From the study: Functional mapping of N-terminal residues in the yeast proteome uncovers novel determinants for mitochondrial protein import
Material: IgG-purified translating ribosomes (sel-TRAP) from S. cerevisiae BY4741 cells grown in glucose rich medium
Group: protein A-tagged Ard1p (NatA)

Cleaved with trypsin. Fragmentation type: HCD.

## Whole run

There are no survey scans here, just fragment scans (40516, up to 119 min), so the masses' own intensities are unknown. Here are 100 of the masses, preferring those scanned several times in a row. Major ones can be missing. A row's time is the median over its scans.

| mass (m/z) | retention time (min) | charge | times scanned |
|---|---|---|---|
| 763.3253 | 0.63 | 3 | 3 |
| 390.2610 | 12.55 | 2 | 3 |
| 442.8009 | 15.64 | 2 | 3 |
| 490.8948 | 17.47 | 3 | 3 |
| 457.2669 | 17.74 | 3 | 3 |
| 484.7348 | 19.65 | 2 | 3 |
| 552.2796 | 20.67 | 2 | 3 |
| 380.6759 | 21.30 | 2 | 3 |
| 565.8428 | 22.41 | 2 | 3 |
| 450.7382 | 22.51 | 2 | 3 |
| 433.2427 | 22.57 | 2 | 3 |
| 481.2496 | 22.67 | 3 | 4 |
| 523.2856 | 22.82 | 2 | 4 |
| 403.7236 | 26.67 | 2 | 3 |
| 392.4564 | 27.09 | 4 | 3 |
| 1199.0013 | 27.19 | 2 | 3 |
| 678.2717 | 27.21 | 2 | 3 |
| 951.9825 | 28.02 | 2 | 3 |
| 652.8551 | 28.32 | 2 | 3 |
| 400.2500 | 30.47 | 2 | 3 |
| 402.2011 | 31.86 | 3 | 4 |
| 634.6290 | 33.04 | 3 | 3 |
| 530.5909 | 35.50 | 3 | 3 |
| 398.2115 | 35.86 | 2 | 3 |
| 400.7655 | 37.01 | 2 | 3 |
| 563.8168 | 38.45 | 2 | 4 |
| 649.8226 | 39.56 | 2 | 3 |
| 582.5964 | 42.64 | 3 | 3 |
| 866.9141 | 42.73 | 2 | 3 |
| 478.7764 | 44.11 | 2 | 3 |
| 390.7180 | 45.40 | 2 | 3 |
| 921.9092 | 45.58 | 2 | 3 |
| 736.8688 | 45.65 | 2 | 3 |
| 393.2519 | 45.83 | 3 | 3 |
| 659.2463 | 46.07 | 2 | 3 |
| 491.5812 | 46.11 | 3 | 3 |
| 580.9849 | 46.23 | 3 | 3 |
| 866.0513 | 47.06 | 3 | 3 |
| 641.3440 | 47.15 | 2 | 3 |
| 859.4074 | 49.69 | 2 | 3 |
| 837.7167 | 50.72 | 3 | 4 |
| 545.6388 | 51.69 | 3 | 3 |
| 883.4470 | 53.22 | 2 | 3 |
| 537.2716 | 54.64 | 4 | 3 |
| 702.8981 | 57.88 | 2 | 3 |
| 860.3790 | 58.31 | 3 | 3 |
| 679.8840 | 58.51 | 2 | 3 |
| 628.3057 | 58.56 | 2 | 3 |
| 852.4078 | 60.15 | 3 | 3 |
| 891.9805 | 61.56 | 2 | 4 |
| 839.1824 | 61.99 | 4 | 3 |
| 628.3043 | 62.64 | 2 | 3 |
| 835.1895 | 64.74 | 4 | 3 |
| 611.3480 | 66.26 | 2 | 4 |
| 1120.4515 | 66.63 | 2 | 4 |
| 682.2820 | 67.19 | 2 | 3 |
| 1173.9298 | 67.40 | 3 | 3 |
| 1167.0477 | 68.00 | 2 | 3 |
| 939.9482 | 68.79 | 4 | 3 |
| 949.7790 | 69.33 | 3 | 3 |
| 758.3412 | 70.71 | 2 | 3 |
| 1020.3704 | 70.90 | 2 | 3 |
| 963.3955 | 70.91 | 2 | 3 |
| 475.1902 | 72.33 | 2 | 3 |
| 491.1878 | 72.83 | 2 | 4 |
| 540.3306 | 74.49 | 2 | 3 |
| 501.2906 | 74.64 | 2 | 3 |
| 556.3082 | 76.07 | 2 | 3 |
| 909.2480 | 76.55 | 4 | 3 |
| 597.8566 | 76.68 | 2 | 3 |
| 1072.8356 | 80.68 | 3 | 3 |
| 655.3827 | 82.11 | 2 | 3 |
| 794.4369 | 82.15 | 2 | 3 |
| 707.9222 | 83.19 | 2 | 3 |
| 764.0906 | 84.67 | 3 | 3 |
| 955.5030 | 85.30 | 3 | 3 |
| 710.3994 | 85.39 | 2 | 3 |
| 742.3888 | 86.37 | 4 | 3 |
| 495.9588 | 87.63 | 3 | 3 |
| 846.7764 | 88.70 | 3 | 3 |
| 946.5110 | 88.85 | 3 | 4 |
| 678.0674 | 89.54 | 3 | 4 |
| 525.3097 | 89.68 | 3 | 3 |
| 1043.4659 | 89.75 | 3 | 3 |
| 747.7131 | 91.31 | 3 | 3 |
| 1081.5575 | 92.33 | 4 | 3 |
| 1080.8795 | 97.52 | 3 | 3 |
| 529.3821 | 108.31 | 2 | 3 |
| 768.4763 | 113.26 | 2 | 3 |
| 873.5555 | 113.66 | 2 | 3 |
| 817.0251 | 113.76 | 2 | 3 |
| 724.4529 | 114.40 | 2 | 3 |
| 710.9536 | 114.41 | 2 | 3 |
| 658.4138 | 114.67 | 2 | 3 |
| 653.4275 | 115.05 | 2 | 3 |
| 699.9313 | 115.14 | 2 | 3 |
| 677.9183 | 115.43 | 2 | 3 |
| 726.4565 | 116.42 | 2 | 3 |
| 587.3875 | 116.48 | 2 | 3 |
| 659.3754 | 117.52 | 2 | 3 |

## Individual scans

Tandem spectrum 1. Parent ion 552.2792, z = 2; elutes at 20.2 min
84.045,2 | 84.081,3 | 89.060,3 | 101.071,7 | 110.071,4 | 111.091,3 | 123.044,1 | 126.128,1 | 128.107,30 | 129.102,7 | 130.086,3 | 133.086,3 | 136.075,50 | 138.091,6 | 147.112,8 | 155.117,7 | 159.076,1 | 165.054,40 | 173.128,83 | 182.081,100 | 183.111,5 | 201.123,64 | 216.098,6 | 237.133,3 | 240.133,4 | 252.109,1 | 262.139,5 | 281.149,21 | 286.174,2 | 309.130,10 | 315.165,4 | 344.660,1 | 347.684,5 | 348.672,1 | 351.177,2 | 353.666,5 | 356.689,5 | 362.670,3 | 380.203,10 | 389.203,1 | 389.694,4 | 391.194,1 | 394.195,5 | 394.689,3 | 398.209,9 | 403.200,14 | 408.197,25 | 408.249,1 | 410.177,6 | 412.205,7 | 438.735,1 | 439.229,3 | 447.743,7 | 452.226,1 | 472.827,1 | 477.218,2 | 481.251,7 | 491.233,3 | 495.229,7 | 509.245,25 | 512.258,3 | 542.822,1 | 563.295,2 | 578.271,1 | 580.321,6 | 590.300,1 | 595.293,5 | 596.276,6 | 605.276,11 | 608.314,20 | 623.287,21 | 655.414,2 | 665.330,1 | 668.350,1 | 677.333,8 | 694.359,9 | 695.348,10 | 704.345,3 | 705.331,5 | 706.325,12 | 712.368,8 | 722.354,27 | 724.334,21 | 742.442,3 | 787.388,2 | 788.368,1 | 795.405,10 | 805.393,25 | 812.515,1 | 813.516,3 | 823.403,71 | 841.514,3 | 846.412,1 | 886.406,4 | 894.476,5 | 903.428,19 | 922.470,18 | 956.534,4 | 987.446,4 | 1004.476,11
Ion assignments: 182.081 [y1] | 281.149 [y2] | 846.412 [y8] | 903.428 [y9] | 1004.476 [y10] | 201.123 [b2] | 315.165 [b4] | 509.245 [b6] | 608.314 [b7] | 695.348 [b8] | 823.403 [b9] | 412.205 [b9(2+)] | 922.470 [b10] | 391.194 [y3-H2O] | 886.406 [y9-NH3] | 987.446 [y10-NH3] | 183.111 [b2-H2O] | 240.133 [b3-H2O] | 491.233 [b6-H2O] | 590.300 [b7-H2O] | 677.333 [b8-H2O] | 805.393 [b9-H2O] | 403.200 [b9-H2O(2+)] | 173.128 [a2] | 481.251 [a6] | 580.321 [a7] | 795.405 [a9] | 894.476 [a10] | 159.076 [internal TG] | 216.098 [internal SQ] | 237.133 [internal HV] | 252.109 [internal GGH] | 309.130 [internal GGGH] | 351.177 [internal GGHV] | 452.226 [internal HVSQ] | 84.045 [imm. Q-NH3] | 101.071 [imm. Q] | 110.071 [imm. H] | 136.075 [imm. Y]
Peptide matches: {"VTGGGHVSQVY": "99%"}
Source protein: Small ribosomal subunit protein uS9A (RPS16A, P0CX51)

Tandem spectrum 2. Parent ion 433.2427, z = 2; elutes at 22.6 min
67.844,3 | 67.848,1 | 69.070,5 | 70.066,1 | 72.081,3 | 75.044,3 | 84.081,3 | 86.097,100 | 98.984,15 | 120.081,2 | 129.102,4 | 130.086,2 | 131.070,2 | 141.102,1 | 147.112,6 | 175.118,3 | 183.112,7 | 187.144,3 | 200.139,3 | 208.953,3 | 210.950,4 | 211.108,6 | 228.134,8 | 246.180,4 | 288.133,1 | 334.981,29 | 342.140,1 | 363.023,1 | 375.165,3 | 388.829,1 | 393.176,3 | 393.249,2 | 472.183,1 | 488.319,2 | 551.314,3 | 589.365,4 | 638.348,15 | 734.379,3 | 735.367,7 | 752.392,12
Ion assignments: 147.112 [y1] | 246.180 [y2] | 393.249 [y3] | 551.314 [y5] | 638.348 [y6] | 752.392 [y7] | 228.134 [b2] | 129.102 [y1-H2O] | 130.086 [y1-NH3] | 734.379 [y7-H2O] | 735.367 [y7-NH3] | 211.108 [b2-NH3] | 200.139 [a2] | 393.176 [internal SGTF] | 72.081 [imm. V] | 84.081 [imm. K-NH3] | 86.097 [imm. L/I] | 120.081 [imm. F]
Peptide matches: {"INSGTFVK": "99%"}
Source protein: Large ribosomal subunit protein uL30A (RPL7A, P05737) (or a close relative)

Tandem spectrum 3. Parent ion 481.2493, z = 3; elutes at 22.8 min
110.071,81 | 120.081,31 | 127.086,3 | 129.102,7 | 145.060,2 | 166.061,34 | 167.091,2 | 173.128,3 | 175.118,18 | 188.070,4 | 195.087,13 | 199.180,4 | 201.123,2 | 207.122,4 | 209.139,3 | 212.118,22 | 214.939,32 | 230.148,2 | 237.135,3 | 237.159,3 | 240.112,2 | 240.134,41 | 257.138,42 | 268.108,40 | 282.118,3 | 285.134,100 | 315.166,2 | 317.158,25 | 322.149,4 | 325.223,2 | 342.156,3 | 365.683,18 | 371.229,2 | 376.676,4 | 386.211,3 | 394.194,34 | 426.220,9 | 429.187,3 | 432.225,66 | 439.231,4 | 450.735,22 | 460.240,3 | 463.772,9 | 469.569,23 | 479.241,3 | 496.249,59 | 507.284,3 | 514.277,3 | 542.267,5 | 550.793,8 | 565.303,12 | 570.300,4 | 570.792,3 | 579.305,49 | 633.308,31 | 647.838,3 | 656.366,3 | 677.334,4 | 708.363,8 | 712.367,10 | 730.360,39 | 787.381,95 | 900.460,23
Ion assignments: 175.118 [y1] | 439.231 [y3] | 496.249 [y4] | 633.308 [y5] | 317.158 [y5(2+)] | 730.360 [y6] | 365.683 [y6(2+)] | 787.381 [y7] | 394.194 [y7(2+)] | 900.460 [y8] | 450.735 [y8(2+)] | 550.793 [y10(2+)] | 579.305 [y11(2+)] | 647.838 [y12(2+)] | 432.225 [y12(3+)] | 285.134 [b2] | 342.156 [b3] | 429.187 [b4] | 542.267 [b5] | 712.367 [b7] | 240.112 [y4-NH3(2+)] | 570.300 [y11-H2O(2+)] | 570.792 [y11-NH3(2+)] | 257.138 [a2] | 514.277 [a5] | 145.060 [internal GS] | 167.091 [internal HG-CO] | 173.128 [internal SL-CO] | 195.087 [internal HG] | 201.123 [internal SL] | 282.118 [internal HGS] | 371.229 [internal GSLI] | 110.071 [imm. H] | 120.081 [imm. F]
Peptide matches: {"FHGSLIGPHGTYR": "99%"}
Source protein: Protein SCP160 (SCP160, P06105)

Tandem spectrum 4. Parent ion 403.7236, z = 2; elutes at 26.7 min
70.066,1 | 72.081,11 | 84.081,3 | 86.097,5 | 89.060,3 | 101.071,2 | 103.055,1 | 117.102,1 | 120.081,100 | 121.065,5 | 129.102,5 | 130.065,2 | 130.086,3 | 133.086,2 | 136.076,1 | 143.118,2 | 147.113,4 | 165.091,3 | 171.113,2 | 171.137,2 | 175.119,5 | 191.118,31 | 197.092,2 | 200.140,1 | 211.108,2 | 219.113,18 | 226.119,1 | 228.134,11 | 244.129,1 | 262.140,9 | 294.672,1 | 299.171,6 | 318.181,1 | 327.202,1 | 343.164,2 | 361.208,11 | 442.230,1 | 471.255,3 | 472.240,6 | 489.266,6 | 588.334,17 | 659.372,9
Ion assignments: 147.113 [y1] | 262.140 [y2] | 361.208 [y3] | 489.266 [y4] | 588.334 [y5] | 294.672 [y5(2+)] | 659.372 [y6] | 219.113 [b2] | 318.181 [b3] | 129.102 [y1-H2O] | 130.086 [y1-NH3] | 244.129 [y2-H2O] | 471.255 [y4-H2O] | 472.240 [y4-NH3] | 191.118 [a2] | 143.118 [internal AV-CO] | 171.113 [internal AV] | 200.140 [internal VQ-CO] | 228.134 [internal VQ] | 299.171 [internal AVQ] | 327.202 [internal VQV] | 343.164 [internal QVD] | 442.230 [internal VQVD] | 72.081 [imm. V] | 84.081 [imm. K-NH3] | 101.071 [imm. Q] | 120.081 [imm. F]
Peptide matches: {"FAVQVDK": "99%"}
Source protein: Large ribosomal subunit protein uL24B (RPL26B, P53221) (or a close relative)

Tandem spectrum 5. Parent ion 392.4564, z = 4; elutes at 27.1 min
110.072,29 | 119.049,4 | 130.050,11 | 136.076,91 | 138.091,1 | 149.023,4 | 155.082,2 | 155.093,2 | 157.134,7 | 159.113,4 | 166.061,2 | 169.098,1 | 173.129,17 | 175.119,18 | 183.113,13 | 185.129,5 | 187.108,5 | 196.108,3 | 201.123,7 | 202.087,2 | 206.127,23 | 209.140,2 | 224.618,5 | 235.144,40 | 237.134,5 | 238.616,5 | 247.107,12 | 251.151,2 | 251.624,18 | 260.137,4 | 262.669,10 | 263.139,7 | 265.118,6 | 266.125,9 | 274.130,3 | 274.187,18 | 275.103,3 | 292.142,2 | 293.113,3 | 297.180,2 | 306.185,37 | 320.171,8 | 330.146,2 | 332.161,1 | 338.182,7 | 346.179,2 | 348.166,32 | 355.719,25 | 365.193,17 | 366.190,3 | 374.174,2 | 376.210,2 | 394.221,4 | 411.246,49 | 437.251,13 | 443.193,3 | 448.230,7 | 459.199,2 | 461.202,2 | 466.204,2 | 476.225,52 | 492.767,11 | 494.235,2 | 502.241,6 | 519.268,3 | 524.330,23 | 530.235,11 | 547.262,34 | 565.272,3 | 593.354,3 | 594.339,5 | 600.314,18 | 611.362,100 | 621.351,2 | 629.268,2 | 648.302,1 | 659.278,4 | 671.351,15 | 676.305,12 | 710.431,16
Ion assignments: 175.119 [y1] | 274.187 [y2] | 411.246 [y3] | 206.127 [y3(2+)] | 524.330 [y4] | 262.669 [y4(2+)] | 611.362 [y5] | 306.185 [y5(2+)] | 710.431 [y6] | 355.719 [y6(2+)] | 437.251 [y7(2+)] | 494.235 [b4] | 565.272 [b5] | 394.221 [y3-NH3] | 593.354 [y5-H2O] | 594.339 [y5-NH3] | 297.180 [y5-H2O(2+)] | 492.767 [y8-H2O(2+)] | 348.166 [b3-H2O] | 476.225 [b4-H2O] | 238.616 [b4-H2O(2+)] | 547.262 [b5-H2O] | 676.305 [b6-H2O] | 201.123 [a2] | 338.182 [a3] | 159.113 [internal VS-CO] | 169.098 [internal VS-H2O] | 187.108 [internal VS] | 209.140 [internal VH-CO] | 235.144 [internal YV-CO] | 237.134 [internal VH] | 251.151 [internal LH] | 263.139 [internal YV] | 265.118 [internal EY-CO] | 266.125 [internal HQ] | 275.103 [internal EY-H2O] | 293.113 [internal EY] | 365.193 [internal VHQ] | 466.204 [internal HQAE] | 110.072 [imm. H] | 136.076 [imm. Y]
Peptide matches: {"EVHQAEYVSLHVR": "99%"}
Source protein: N-terminal acetyltransferase A complex catalytic subunit ARD1 (ARD1, P07347)

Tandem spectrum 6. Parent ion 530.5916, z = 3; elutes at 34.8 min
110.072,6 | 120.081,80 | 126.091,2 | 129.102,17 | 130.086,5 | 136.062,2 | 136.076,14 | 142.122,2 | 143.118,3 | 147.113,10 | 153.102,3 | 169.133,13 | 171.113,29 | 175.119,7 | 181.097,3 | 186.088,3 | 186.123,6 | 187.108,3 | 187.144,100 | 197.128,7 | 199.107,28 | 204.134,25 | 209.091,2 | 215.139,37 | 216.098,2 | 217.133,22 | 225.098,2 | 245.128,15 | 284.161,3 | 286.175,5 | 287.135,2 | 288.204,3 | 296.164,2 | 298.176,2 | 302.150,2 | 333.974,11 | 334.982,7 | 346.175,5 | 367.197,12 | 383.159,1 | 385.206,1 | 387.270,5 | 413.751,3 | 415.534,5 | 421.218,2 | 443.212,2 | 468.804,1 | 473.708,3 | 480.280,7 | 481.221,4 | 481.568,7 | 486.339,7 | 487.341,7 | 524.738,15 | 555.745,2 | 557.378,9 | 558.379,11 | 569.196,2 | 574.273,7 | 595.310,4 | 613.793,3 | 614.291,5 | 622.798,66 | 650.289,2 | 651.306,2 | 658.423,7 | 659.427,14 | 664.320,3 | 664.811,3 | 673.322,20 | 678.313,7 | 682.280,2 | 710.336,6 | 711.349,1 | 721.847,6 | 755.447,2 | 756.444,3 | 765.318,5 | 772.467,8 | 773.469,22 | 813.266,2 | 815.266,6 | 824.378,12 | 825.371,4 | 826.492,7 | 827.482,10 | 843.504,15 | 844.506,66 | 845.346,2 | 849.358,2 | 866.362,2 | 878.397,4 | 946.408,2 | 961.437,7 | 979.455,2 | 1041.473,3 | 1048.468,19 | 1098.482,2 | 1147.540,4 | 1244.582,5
Ion assignments: 147.113 [y1] | 204.134 [y2] | 367.197 [y3] | 480.280 [y4] | 595.310 [y5] | 710.336 [y6] | 824.378 [y7] | 961.437 [y8] | 481.221 [y8(2+)] | 1048.468 [y9] | 524.738 [y9(2+)] | 1147.540 [y10] | 574.273 [y10(2+)] | 1244.582 [y11] | 622.798 [y11(2+)] | 415.534 [y11(3+)] | 673.322 [y12(2+)] | 721.847 [y13(2+)] | 481.568 [y13(3+)] | 245.128 [b2] | 346.175 [b3] | 555.745 [b10(2+)] | 129.102 [y1-H2O] | 130.086 [y1-NH3] | 186.123 [y2-H2O] | 187.108 [y2-NH3] | 613.793 [y11-H2O(2+)] | 614.291 [y11-NH3(2+)] | 664.320 [y12-H2O(2+)] | 664.811 [y12-NH3(2+)] | 217.133 [a2] | 169.133 [internal PV-CO] | 171.113 [internal PT-CO] | 181.097 [internal PT-H2O] | 197.128 [internal PV] | 199.107 [internal PT] | 225.098 [internal SH] | 284.161 [internal PVS] | 298.176 [internal TPV] | 385.206 [internal TPVS] | 421.218 [internal PVSH] | 650.289 [internal PVSHND] | 110.072 [imm. H] | 120.081 [imm. F] | 136.076 [imm. Y]
Peptide matches: {"FPTPVSHNDDLYGK": "99%"}
Source protein: Large ribosomal subunit protein uL1A (RPL1A, P0CX43)

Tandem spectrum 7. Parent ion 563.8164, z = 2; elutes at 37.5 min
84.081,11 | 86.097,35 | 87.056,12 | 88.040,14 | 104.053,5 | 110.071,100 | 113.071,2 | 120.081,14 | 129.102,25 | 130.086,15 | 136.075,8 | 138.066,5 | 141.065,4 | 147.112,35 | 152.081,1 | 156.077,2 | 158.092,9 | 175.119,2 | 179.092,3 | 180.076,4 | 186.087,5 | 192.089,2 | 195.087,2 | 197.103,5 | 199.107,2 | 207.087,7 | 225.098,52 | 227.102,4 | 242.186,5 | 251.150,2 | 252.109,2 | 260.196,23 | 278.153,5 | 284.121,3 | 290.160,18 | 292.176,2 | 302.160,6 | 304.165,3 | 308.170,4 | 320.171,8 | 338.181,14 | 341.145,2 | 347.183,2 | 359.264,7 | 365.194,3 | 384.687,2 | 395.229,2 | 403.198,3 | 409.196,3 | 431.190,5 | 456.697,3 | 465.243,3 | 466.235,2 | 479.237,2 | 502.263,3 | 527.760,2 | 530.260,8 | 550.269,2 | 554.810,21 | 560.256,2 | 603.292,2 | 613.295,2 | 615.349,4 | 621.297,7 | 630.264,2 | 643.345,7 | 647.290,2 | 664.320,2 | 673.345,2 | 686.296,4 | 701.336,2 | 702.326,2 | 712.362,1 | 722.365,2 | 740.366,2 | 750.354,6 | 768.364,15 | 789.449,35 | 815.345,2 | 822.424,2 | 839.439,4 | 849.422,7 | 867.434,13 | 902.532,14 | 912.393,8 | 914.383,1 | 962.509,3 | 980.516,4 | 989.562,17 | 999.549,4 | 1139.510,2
Ion assignments: 147.112 [y1] | 260.196 [y2] | 359.264 [y3] | 789.449 [y7] | 395.229 [y7(2+)] | 902.532 [y8] | 989.562 [y9] | 225.098 [b2] | 338.181 [b3] | 621.297 [b6] | 768.364 [b7] | 384.687 [b7(2+)] | 867.434 [b8] | 980.516 [b9] | 129.102 [y1-H2O] | 130.086 [y1-NH3] | 242.186 [y2-H2O] | 207.087 [b2-H2O] | 320.171 [b3-H2O] | 603.292 [b6-H2O] | 750.354 [b7-H2O] | 849.422 [b8-H2O] | 962.509 [b9-H2O] | 197.103 [a2] | 740.366 [a7] | 839.439 [a8] | 554.810 [prec-H2O(2+)] | 199.107 [internal PE-CO] | 227.102 [internal PE] | 284.121 [internal PEG] | 304.165 [internal GFV] | 431.190 [internal PEGF] | 530.260 [internal PEGFV] | 643.345 [internal PEGFVL] | 84.081 [imm. K-NH3] | 86.097 [imm. L/I] | 110.071 [imm. H] | 120.081 [imm. F]
Peptide matches: {"HSLPEGFVLK": "99%"}
Source protein: Translation machinery-associated protein 46 (TMA46, Q12000)

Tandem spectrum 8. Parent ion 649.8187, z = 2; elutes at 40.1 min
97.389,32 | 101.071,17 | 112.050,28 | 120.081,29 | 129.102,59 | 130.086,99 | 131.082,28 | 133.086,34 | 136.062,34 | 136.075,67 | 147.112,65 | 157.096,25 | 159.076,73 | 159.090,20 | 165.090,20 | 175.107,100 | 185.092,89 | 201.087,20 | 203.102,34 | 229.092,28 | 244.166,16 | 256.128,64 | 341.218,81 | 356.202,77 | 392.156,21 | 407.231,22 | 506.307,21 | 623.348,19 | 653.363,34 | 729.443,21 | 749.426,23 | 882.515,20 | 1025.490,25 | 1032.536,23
Ion assignments: 147.112 [y1] | 407.231 [y3] | 506.307 [y4] | 653.363 [y5] | 1025.490 [y8] | 203.102 [b2] | 129.102 [y1-H2O] | 130.086 [y1-NH3] | 1032.536 [y9-CH4SO] | 185.092 [b2-H2O] | 256.128 [b3-H2O] | 175.107 [a2] | 201.087 [internal AE] | 120.081 [imm. F]
Peptide matches: {"TTAENEFVM[Oxidation]LK": "99%"}
Source protein: Keratin, type II cytoskeletal 5 (KRT5, P13647, Homo sapiens) (or a close relative), a common contaminant

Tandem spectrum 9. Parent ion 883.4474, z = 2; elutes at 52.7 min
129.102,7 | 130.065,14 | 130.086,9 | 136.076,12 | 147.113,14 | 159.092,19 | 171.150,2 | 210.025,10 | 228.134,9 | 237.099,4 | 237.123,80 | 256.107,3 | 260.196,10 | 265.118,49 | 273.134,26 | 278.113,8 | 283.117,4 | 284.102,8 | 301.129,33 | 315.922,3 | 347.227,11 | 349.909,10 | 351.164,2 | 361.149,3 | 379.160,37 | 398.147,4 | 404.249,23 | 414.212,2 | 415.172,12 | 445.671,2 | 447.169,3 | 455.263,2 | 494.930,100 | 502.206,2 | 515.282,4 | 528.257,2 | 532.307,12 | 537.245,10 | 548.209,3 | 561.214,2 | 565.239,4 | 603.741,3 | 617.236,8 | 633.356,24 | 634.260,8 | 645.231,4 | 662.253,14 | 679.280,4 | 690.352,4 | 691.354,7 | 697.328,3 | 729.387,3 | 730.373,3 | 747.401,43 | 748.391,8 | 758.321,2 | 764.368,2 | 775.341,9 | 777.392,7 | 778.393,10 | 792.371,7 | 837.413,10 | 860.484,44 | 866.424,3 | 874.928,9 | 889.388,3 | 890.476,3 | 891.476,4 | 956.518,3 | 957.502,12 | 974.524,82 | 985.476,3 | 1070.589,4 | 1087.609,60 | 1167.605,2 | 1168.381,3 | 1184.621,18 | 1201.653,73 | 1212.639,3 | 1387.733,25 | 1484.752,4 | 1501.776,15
Ion assignments: 147.113 [y1] | 260.196 [y2] | 347.227 [y3] | 404.249 [y4] | 532.307 [y5] | 633.356 [y6] | 747.401 [y7] | 860.484 [y8] | 974.524 [y9] | 1087.609 [y10] | 1201.653 [y11] | 1387.733 [y12] | 1501.776 [y13] | 265.118 [b2] | 379.160 [b3] | 565.239 [b4] | 679.280 [b5] | 792.371 [b6] | 129.102 [y1-H2O] | 130.086 [y1-NH3] | 515.282 [y5-NH3] | 729.387 [y7-H2O] | 730.373 [y7-NH3] | 956.518 [y9-H2O] | 957.502 [y9-NH3] | 1070.589 [y10-NH3] | 1184.621 [y11-NH3] | 1484.752 [y13-NH3] | 361.149 [b3-H2O] | 548.209 [b4-NH3] | 662.253 [b5-NH3] | 775.341 [b6-NH3] | 889.388 [b7-NH3] | 237.123 [a2] | 351.164 [a3] | 537.245 [a4] | 764.368 [a6] | 874.928 [prec-NH3(2+)] | 228.134 [internal NL] | 273.134 [internal NW-CO] | 278.113 [internal YN] | 301.129 [internal NW] | 414.212 [internal WNL] | 415.172 [internal NWN] | 455.263 [internal NLNL] | 528.257 [internal NWNL] | 136.076 [imm. Y] | 159.092 [imm. W]
Peptide matches: {"TYNWNLNLNTQGSIK": "99%"}
Source protein: Tricalbin-3 (TCB3, Q03640)

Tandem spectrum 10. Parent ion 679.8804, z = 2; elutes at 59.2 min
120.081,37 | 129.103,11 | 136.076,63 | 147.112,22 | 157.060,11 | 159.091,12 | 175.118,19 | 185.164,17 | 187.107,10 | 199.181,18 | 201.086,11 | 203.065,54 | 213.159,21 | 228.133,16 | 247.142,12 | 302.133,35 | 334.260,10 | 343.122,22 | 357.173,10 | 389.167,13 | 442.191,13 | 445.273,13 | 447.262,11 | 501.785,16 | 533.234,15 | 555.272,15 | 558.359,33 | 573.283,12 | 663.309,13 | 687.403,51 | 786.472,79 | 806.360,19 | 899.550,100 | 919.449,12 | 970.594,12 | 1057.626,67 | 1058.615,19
Ion assignments: 147.112 [y1] | 445.273 [y4] | 558.359 [y5] | 687.403 [y6] | 786.472 [y7] | 899.550 [y8] | 970.594 [y9] | 1057.626 [y10] | 203.065 [b2] | 302.133 [b3] | 389.167 [b4] | 573.283 [b6] | 129.103 [y1-H2O] | 442.191 [b5-H2O] | 555.272 [b6-H2O] | 185.164 [internal LV-CO] | 187.107 [internal VS] | 213.159 [internal LV] | 228.133 [internal LN] | 357.173 [internal ELN]
Peptide matches: {"SDVSALVELNIAK": "99%"}
Source protein: 3-hydroxy-3-methylglutaryl-coenzyme A reductase 1 (HMG1, P12683)

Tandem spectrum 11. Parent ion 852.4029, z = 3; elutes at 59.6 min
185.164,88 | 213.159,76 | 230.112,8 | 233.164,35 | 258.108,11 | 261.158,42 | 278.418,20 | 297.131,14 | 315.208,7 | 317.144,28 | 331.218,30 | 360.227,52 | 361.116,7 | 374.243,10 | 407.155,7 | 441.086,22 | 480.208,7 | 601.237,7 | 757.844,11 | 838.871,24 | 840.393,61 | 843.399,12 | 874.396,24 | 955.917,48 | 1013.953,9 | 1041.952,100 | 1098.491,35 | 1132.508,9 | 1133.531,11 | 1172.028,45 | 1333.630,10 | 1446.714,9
Ion assignments: 331.218 [y2] | 840.393 [y7] | 838.871 [y15(2+)] | 874.396 [y16(2+)] | 955.917 [y17(2+)] | 1041.952 [y19(2+)] | 1098.491 [y20(2+)] | 1172.028 [y21(2+)] | 213.159 [b2] | 360.227 [b3] | 185.164 [a2] | 233.164 [internal IF-CO] | 261.158 [internal IF] | 374.243 [internal IFL] | 407.155 [internal GDYA]
Peptide matches: {"VIFLGDYAYGGETTIDGYSSDRR": "90%"}
Source protein: 5'-3' exoribonuclease 1 (XRN1, P22147)

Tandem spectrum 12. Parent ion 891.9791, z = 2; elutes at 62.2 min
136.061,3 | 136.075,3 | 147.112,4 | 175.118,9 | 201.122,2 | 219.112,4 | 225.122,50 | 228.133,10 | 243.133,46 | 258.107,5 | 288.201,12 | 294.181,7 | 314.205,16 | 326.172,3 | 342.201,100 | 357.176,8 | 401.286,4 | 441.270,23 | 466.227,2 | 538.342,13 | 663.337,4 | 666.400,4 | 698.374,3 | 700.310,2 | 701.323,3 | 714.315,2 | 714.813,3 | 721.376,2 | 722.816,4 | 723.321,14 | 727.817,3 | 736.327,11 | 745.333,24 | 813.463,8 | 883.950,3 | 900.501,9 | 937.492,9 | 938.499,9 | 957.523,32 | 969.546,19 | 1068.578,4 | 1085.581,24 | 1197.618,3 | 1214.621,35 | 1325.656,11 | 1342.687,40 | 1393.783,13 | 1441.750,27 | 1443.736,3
Ion assignments: 175.118 [y1] | 288.201 [y2] | 401.286 [y3] | 538.342 [y4] | 666.400 [y5] | 813.463 [y6] | 900.501 [y7] | 957.523 [y8] | 1085.581 [y9] | 1214.621 [y10] | 1342.687 [y11] | 1441.750 [y12] | 721.376 [y12(2+)] | 243.133 [b2] | 342.201 [b3] | 441.270 [b4] | 698.374 [b6] | 1325.656 [y11-NH3] | 663.337 [y11-NH3(2+)] | 225.122 [b2-H2O] | 314.205 [a3] | 228.133 [internal VQ] | 258.107 [internal QE] | 357.176 [internal VQE]
Peptide matches: {"[Acetyl]-SLVVQEQGSFQHILR": "99%"}
Source protein: Small ribosomal subunit protein uS13A (RPS18A, P0CX55)

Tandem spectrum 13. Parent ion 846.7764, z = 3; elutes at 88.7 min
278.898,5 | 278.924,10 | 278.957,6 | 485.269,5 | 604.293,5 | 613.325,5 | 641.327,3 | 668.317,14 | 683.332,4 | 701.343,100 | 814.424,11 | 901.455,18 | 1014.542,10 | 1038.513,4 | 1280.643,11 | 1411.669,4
Ion assignments: 604.293 [y6] | 701.343 [y7] | 814.424 [y8] | 901.455 [y9] | 1014.542 [y10] | 485.269 [b5] | 613.325 [b6] | 1038.513 [b10] | 1280.643 [b12] | 1411.669 [b13] | 683.332 [y7-H2O] | 668.317 [internal PDNVLE]
Peptide matches: {"LNTGVQPDNVLEMLLSLPPGSESK": "90%"}
Source protein: SMY2 homolog 2 (SYH1, Q02875)

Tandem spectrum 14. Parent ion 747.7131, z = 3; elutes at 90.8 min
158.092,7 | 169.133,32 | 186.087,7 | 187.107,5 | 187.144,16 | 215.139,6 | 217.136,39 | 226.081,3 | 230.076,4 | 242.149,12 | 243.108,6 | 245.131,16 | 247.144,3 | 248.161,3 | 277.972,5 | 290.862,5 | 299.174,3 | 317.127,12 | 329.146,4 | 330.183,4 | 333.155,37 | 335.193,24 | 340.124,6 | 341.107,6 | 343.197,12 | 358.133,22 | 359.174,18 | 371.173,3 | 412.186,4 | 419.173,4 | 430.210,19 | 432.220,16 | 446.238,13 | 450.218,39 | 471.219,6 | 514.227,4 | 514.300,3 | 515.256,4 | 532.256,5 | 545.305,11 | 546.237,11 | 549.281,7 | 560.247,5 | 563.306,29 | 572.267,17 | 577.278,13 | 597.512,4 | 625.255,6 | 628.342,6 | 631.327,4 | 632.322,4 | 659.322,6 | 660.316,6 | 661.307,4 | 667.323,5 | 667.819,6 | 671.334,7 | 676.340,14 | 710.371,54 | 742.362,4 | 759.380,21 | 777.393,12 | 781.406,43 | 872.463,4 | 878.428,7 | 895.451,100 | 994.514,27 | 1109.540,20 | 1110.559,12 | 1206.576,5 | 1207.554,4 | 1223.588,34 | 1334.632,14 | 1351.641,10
Ion assignments: 248.161 [y2] | 335.193 [y3] | 450.218 [y4] | 563.306 [y5] | 710.371 [y6] | 781.406 [y7] | 895.451 [y8] | 994.514 [y9] | 1109.540 [y10] | 1223.588 [y11] | 1351.641 [y12] | 245.131 [b2] | 359.174 [b3] | 430.210 [b4] | 577.278 [b5] | 676.340 [b6] | 777.393 [b7] | 878.428 [y8-NH3] | 1334.632 [y12-NH3] | 667.323 [y12-H2O(2+)] | 667.819 [y12-NH3(2+)] | 560.247 [b5-NH3] | 659.322 [b6-NH3] | 759.380 [b7-H2O] | 872.463 [b8-H2O] | 217.136 [a2] | 549.281 [a5] | 158.092 [internal NA-CO] | 186.087 [internal NA] | 187.144 [internal TI-CO] | 215.139 [internal TI] | 230.076 [internal ND] | 242.149 [internal IQ] | 243.108 [internal QN] | 247.144 [internal FV] | 317.127 [internal MNA] | 329.146 [internal NDV] | 333.155 [internal NAF] | 343.197 [internal TIQ] | 358.133 [internal QND] | 432.220 [internal NAFV] | 446.238 [internal NAFI] | 471.219 [internal IQND]
Peptide matches: {"LMNAFVTIQNDVNAFIDSTK": "99%"}
Source protein: DNA-directed RNA polymerase I subunit RPA190 (RPA190, P10964)

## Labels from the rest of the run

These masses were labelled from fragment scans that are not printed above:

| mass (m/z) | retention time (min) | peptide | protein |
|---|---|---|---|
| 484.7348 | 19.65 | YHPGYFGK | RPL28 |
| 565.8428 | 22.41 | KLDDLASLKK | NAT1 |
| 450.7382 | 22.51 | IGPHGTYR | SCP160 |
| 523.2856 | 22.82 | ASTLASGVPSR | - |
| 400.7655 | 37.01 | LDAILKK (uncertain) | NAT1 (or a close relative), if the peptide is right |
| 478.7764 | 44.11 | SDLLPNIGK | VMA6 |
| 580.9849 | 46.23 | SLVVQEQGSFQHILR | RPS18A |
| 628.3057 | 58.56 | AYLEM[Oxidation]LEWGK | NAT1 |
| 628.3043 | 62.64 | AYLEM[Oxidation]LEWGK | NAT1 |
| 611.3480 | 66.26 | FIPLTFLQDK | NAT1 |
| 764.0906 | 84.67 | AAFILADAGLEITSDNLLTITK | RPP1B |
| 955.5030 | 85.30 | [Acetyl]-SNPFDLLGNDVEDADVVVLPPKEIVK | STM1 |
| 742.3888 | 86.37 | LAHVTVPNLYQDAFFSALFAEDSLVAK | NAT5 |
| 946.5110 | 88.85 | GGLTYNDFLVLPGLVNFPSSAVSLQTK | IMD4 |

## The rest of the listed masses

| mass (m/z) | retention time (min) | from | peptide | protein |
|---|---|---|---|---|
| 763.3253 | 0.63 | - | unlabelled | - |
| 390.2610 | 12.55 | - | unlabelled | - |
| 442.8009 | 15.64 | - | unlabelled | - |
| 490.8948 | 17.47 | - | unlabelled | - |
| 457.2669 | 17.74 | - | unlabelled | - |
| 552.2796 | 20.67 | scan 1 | VTGGGHVSQVY | RPS16A |
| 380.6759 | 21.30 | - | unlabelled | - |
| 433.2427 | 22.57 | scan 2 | INSGTFVK | RPL7A (or a close relative) |
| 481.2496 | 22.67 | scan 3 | FHGSLIGPHGTYR | SCP160 |
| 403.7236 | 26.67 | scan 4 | FAVQVDK | RPL26B (or a close relative) |
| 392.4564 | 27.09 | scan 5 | EVHQAEYVSLHVR | ARD1 |
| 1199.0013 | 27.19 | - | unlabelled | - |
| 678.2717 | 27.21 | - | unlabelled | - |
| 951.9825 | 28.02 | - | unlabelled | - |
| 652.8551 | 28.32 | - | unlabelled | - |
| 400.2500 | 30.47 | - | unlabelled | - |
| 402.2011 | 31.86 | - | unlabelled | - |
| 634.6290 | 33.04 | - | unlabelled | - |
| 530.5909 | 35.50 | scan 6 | FPTPVSHNDDLYGK | RPL1A |
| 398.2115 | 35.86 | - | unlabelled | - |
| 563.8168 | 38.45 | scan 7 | HSLPEGFVLK | TMA46 |
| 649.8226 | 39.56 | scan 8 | TTAENEFVM[Oxidation]LK | KRT5 of Homo sapiens (or a close relative), a contaminant |
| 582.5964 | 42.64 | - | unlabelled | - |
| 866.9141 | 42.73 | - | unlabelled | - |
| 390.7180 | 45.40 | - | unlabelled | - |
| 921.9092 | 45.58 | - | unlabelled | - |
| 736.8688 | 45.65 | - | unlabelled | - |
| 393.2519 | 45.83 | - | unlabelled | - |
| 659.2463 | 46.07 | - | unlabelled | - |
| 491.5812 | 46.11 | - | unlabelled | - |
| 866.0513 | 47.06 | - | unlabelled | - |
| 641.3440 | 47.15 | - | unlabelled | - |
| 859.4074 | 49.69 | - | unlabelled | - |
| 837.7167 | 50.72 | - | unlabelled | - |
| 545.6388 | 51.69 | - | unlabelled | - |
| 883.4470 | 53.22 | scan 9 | TYNWNLNLNTQGSIK | TCB3 |
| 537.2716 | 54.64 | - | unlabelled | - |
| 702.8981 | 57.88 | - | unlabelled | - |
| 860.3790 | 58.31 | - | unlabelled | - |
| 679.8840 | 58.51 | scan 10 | SDVSALVELNIAK | HMG1 |
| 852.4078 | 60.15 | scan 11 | VIFLGDYAYGGETTIDGYSSDRR | XRN1 |
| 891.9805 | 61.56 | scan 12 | [Acetyl]-SLVVQEQGSFQHILR | RPS18A |
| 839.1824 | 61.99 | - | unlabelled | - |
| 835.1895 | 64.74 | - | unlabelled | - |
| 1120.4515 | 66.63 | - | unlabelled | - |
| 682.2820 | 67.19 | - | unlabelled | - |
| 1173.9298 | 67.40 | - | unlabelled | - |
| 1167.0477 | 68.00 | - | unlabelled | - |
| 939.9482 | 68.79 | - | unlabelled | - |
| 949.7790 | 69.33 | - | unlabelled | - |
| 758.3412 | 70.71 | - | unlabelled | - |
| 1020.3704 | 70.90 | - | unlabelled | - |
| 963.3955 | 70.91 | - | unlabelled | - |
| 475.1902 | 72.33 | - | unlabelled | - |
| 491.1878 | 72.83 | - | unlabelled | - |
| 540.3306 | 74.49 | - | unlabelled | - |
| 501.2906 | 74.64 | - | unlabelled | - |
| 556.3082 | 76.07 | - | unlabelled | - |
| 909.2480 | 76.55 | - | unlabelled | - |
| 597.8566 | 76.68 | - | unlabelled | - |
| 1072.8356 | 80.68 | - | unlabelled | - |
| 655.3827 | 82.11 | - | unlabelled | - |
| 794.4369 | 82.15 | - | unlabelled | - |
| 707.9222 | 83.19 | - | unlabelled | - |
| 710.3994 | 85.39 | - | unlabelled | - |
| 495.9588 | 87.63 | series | probably a PEG-type polymer or detergent, one of a series with steps of C2H4O | - |
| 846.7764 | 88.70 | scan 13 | LNTGVQPDNVLEMLLSLPPGSESK | SYH1 |
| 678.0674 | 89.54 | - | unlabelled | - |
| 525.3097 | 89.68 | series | probably a PEG-type polymer or detergent, one of a series with steps of C2H4O | - |
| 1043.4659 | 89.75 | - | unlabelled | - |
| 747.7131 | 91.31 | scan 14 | LMNAFVTIQNDVNAFIDSTK | RPA190 |
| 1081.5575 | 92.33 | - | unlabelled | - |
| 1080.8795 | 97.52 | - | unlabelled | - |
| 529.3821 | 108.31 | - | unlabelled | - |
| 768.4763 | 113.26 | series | probably a PEG-type polymer or detergent, one of a series with steps of C2H4O | - |
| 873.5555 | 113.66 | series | probably a PEG-type polymer or detergent, one of a series with steps of C2H4O | - |
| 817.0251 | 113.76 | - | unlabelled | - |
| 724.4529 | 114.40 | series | probably a PEG-type polymer or detergent, one of a series with steps of C2H4O | - |
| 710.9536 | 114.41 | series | probably a PEG-type polymer or detergent, one of a series with steps of C2H4O | - |
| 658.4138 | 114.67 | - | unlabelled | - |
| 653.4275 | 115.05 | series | probably a PEG-type polymer or detergent, one of a series with steps of C2H4O | - |
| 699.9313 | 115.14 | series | probably a PEG-type polymer or detergent, one of a series with steps of C2H4O | - |
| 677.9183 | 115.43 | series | probably a PEG-type polymer or detergent, one of a series with steps of C2H4O | - |
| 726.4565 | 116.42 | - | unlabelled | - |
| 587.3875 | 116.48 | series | probably a PEG-type polymer or detergent, one of a series with steps of C2H4O | - |
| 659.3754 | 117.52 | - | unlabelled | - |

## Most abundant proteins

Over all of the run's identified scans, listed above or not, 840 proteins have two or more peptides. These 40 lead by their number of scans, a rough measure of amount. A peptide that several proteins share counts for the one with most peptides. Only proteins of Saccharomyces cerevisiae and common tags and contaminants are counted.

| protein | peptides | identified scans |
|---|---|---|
| N-terminal acetyltransferase A complex subunit NAT1 (NAT1, P12945) | 101 | 314 |
| Protein SCP160 (SCP160, P06105) | 84 | 161 |
| Small ribosomal subunit protein RACK1 (ASC1, P38011) | 47 | 147 |
| Nuclear segregation protein BFR1 (BFR1, P38934) | 45 | 123 |
| Polyadenylate-binding protein, cytoplasmic and nuclear (PAB1, P04147) | 38 | 116 |
| Large ribosomal subunit protein uL3 (RPL3, P14126) | 24 | 114 |
| Clustered mitochondria protein 1 (CLU1, Q03690) | 65 | 113 |
| N-terminal acetyltransferase A complex catalytic subunit ARD1 (ARD1, P07347) | 29 | 112 |
| Large ribosomal subunit protein uL5A (RPL11A, P0C0W9) (or a close relative) | 14 | 98 |
| Large ribosomal subunit protein uL4A (RPL4A, P10664) | 22 | 91 |
| Elongation factor 3A (YEF3, P16521) | 47 | 88 |
| N-alpha-acetyltransferase NAT5 (NAT5, Q08689) | 32 | 85 |
| Small ribosomal subunit protein uS5 (RPS2, P25443) | 29 | 81 |
| Ribosome-associated molecular chaperone SSB2 (SSB2, P40150) | 33 | 78 |
| Large ribosomal subunit protein uL30A (RPL7A, P05737) (or a close relative) | 17 | 78 |
| Small ribosomal subunit protein eS1A (RPS1A, P33442) | 22 | 71 |
| Small ribosomal subunit protein eS4B (RPS4B, P0CX36) | 20 | 66 |
| 5'-3' exoribonuclease 1 (XRN1, P22147) | 48 | 65 |
| C-1-tetrahydrofolate synthase, cytoplasmic (ADE3, P07245) | 45 | 63 |
| Large ribosomal subunit protein eL8B (RPL8B, P29453) | 21 | 63 |
| rRNA biogenesis protein RRP5 (RRP5, Q05022) | 51 | 60 |
| Small ribosomal subunit protein uS7 (RPS5, P26783) | 22 | 60 |
| Small ribosomal subunit protein uS2B (RPS0B, P46654) | 19 | 60 |
| Transposon Ty1-ER1 Gag-Pol polyprotein (TY1B-ER1, Q03612) (or a close relative) | 47 | 58 |
| Elongation factor 1-alpha (TEF1, P02994) | 15 | 56 |
| Small ribosomal subunit protein uS13A (RPS18A, P0CX55) | 13 | 56 |
| Large ribosomal subunit protein uL15 (RPL28, P02406) | 12 | 54 |
| Immunoglobulin G-binding protein A (spa, P38507, Staphylococcus aureus), a common contaminant | 23 | 53 |
| Small ribosomal subunit protein eS12 (RPS12, P48589) | 16 | 53 |
| Small ribosomal subunit protein uS3 (RPS3, P05750) | 19 | 51 |
| Large ribosomal subunit protein uL16 (RPL10, P41805) | 15 | 50 |
| Small ribosomal subunit protein eS8A (RPS8A, P0CX39) | 10 | 50 |
| Large ribosomal subunit protein uL18 (RPL5, P26321) | 24 | 49 |
| Large ribosomal subunit protein uL2B (RPL2B, P0CX46) | 16 | 49 |
| Small ribosomal subunit protein eS7A (RPS7A, P26786) | 17 | 47 |
| 1,3-beta-glucan synthase component FKS1 (FKS1, P38631) | 39 | 46 |
| [NU+] prion formation protein 1 (NEW1, Q08972) | 38 | 45 |
| Elongation factor 2 (EFT1, P32324) | 34 | 45 |
| Eukaryotic translation initiation factor 3 subunit B (PRT1, P06103) | 34 | 45 |
| Keratin, type II cytoskeletal 1 (KRT1, P04264, Homo sapiens), a common contaminant | 25 | 45 |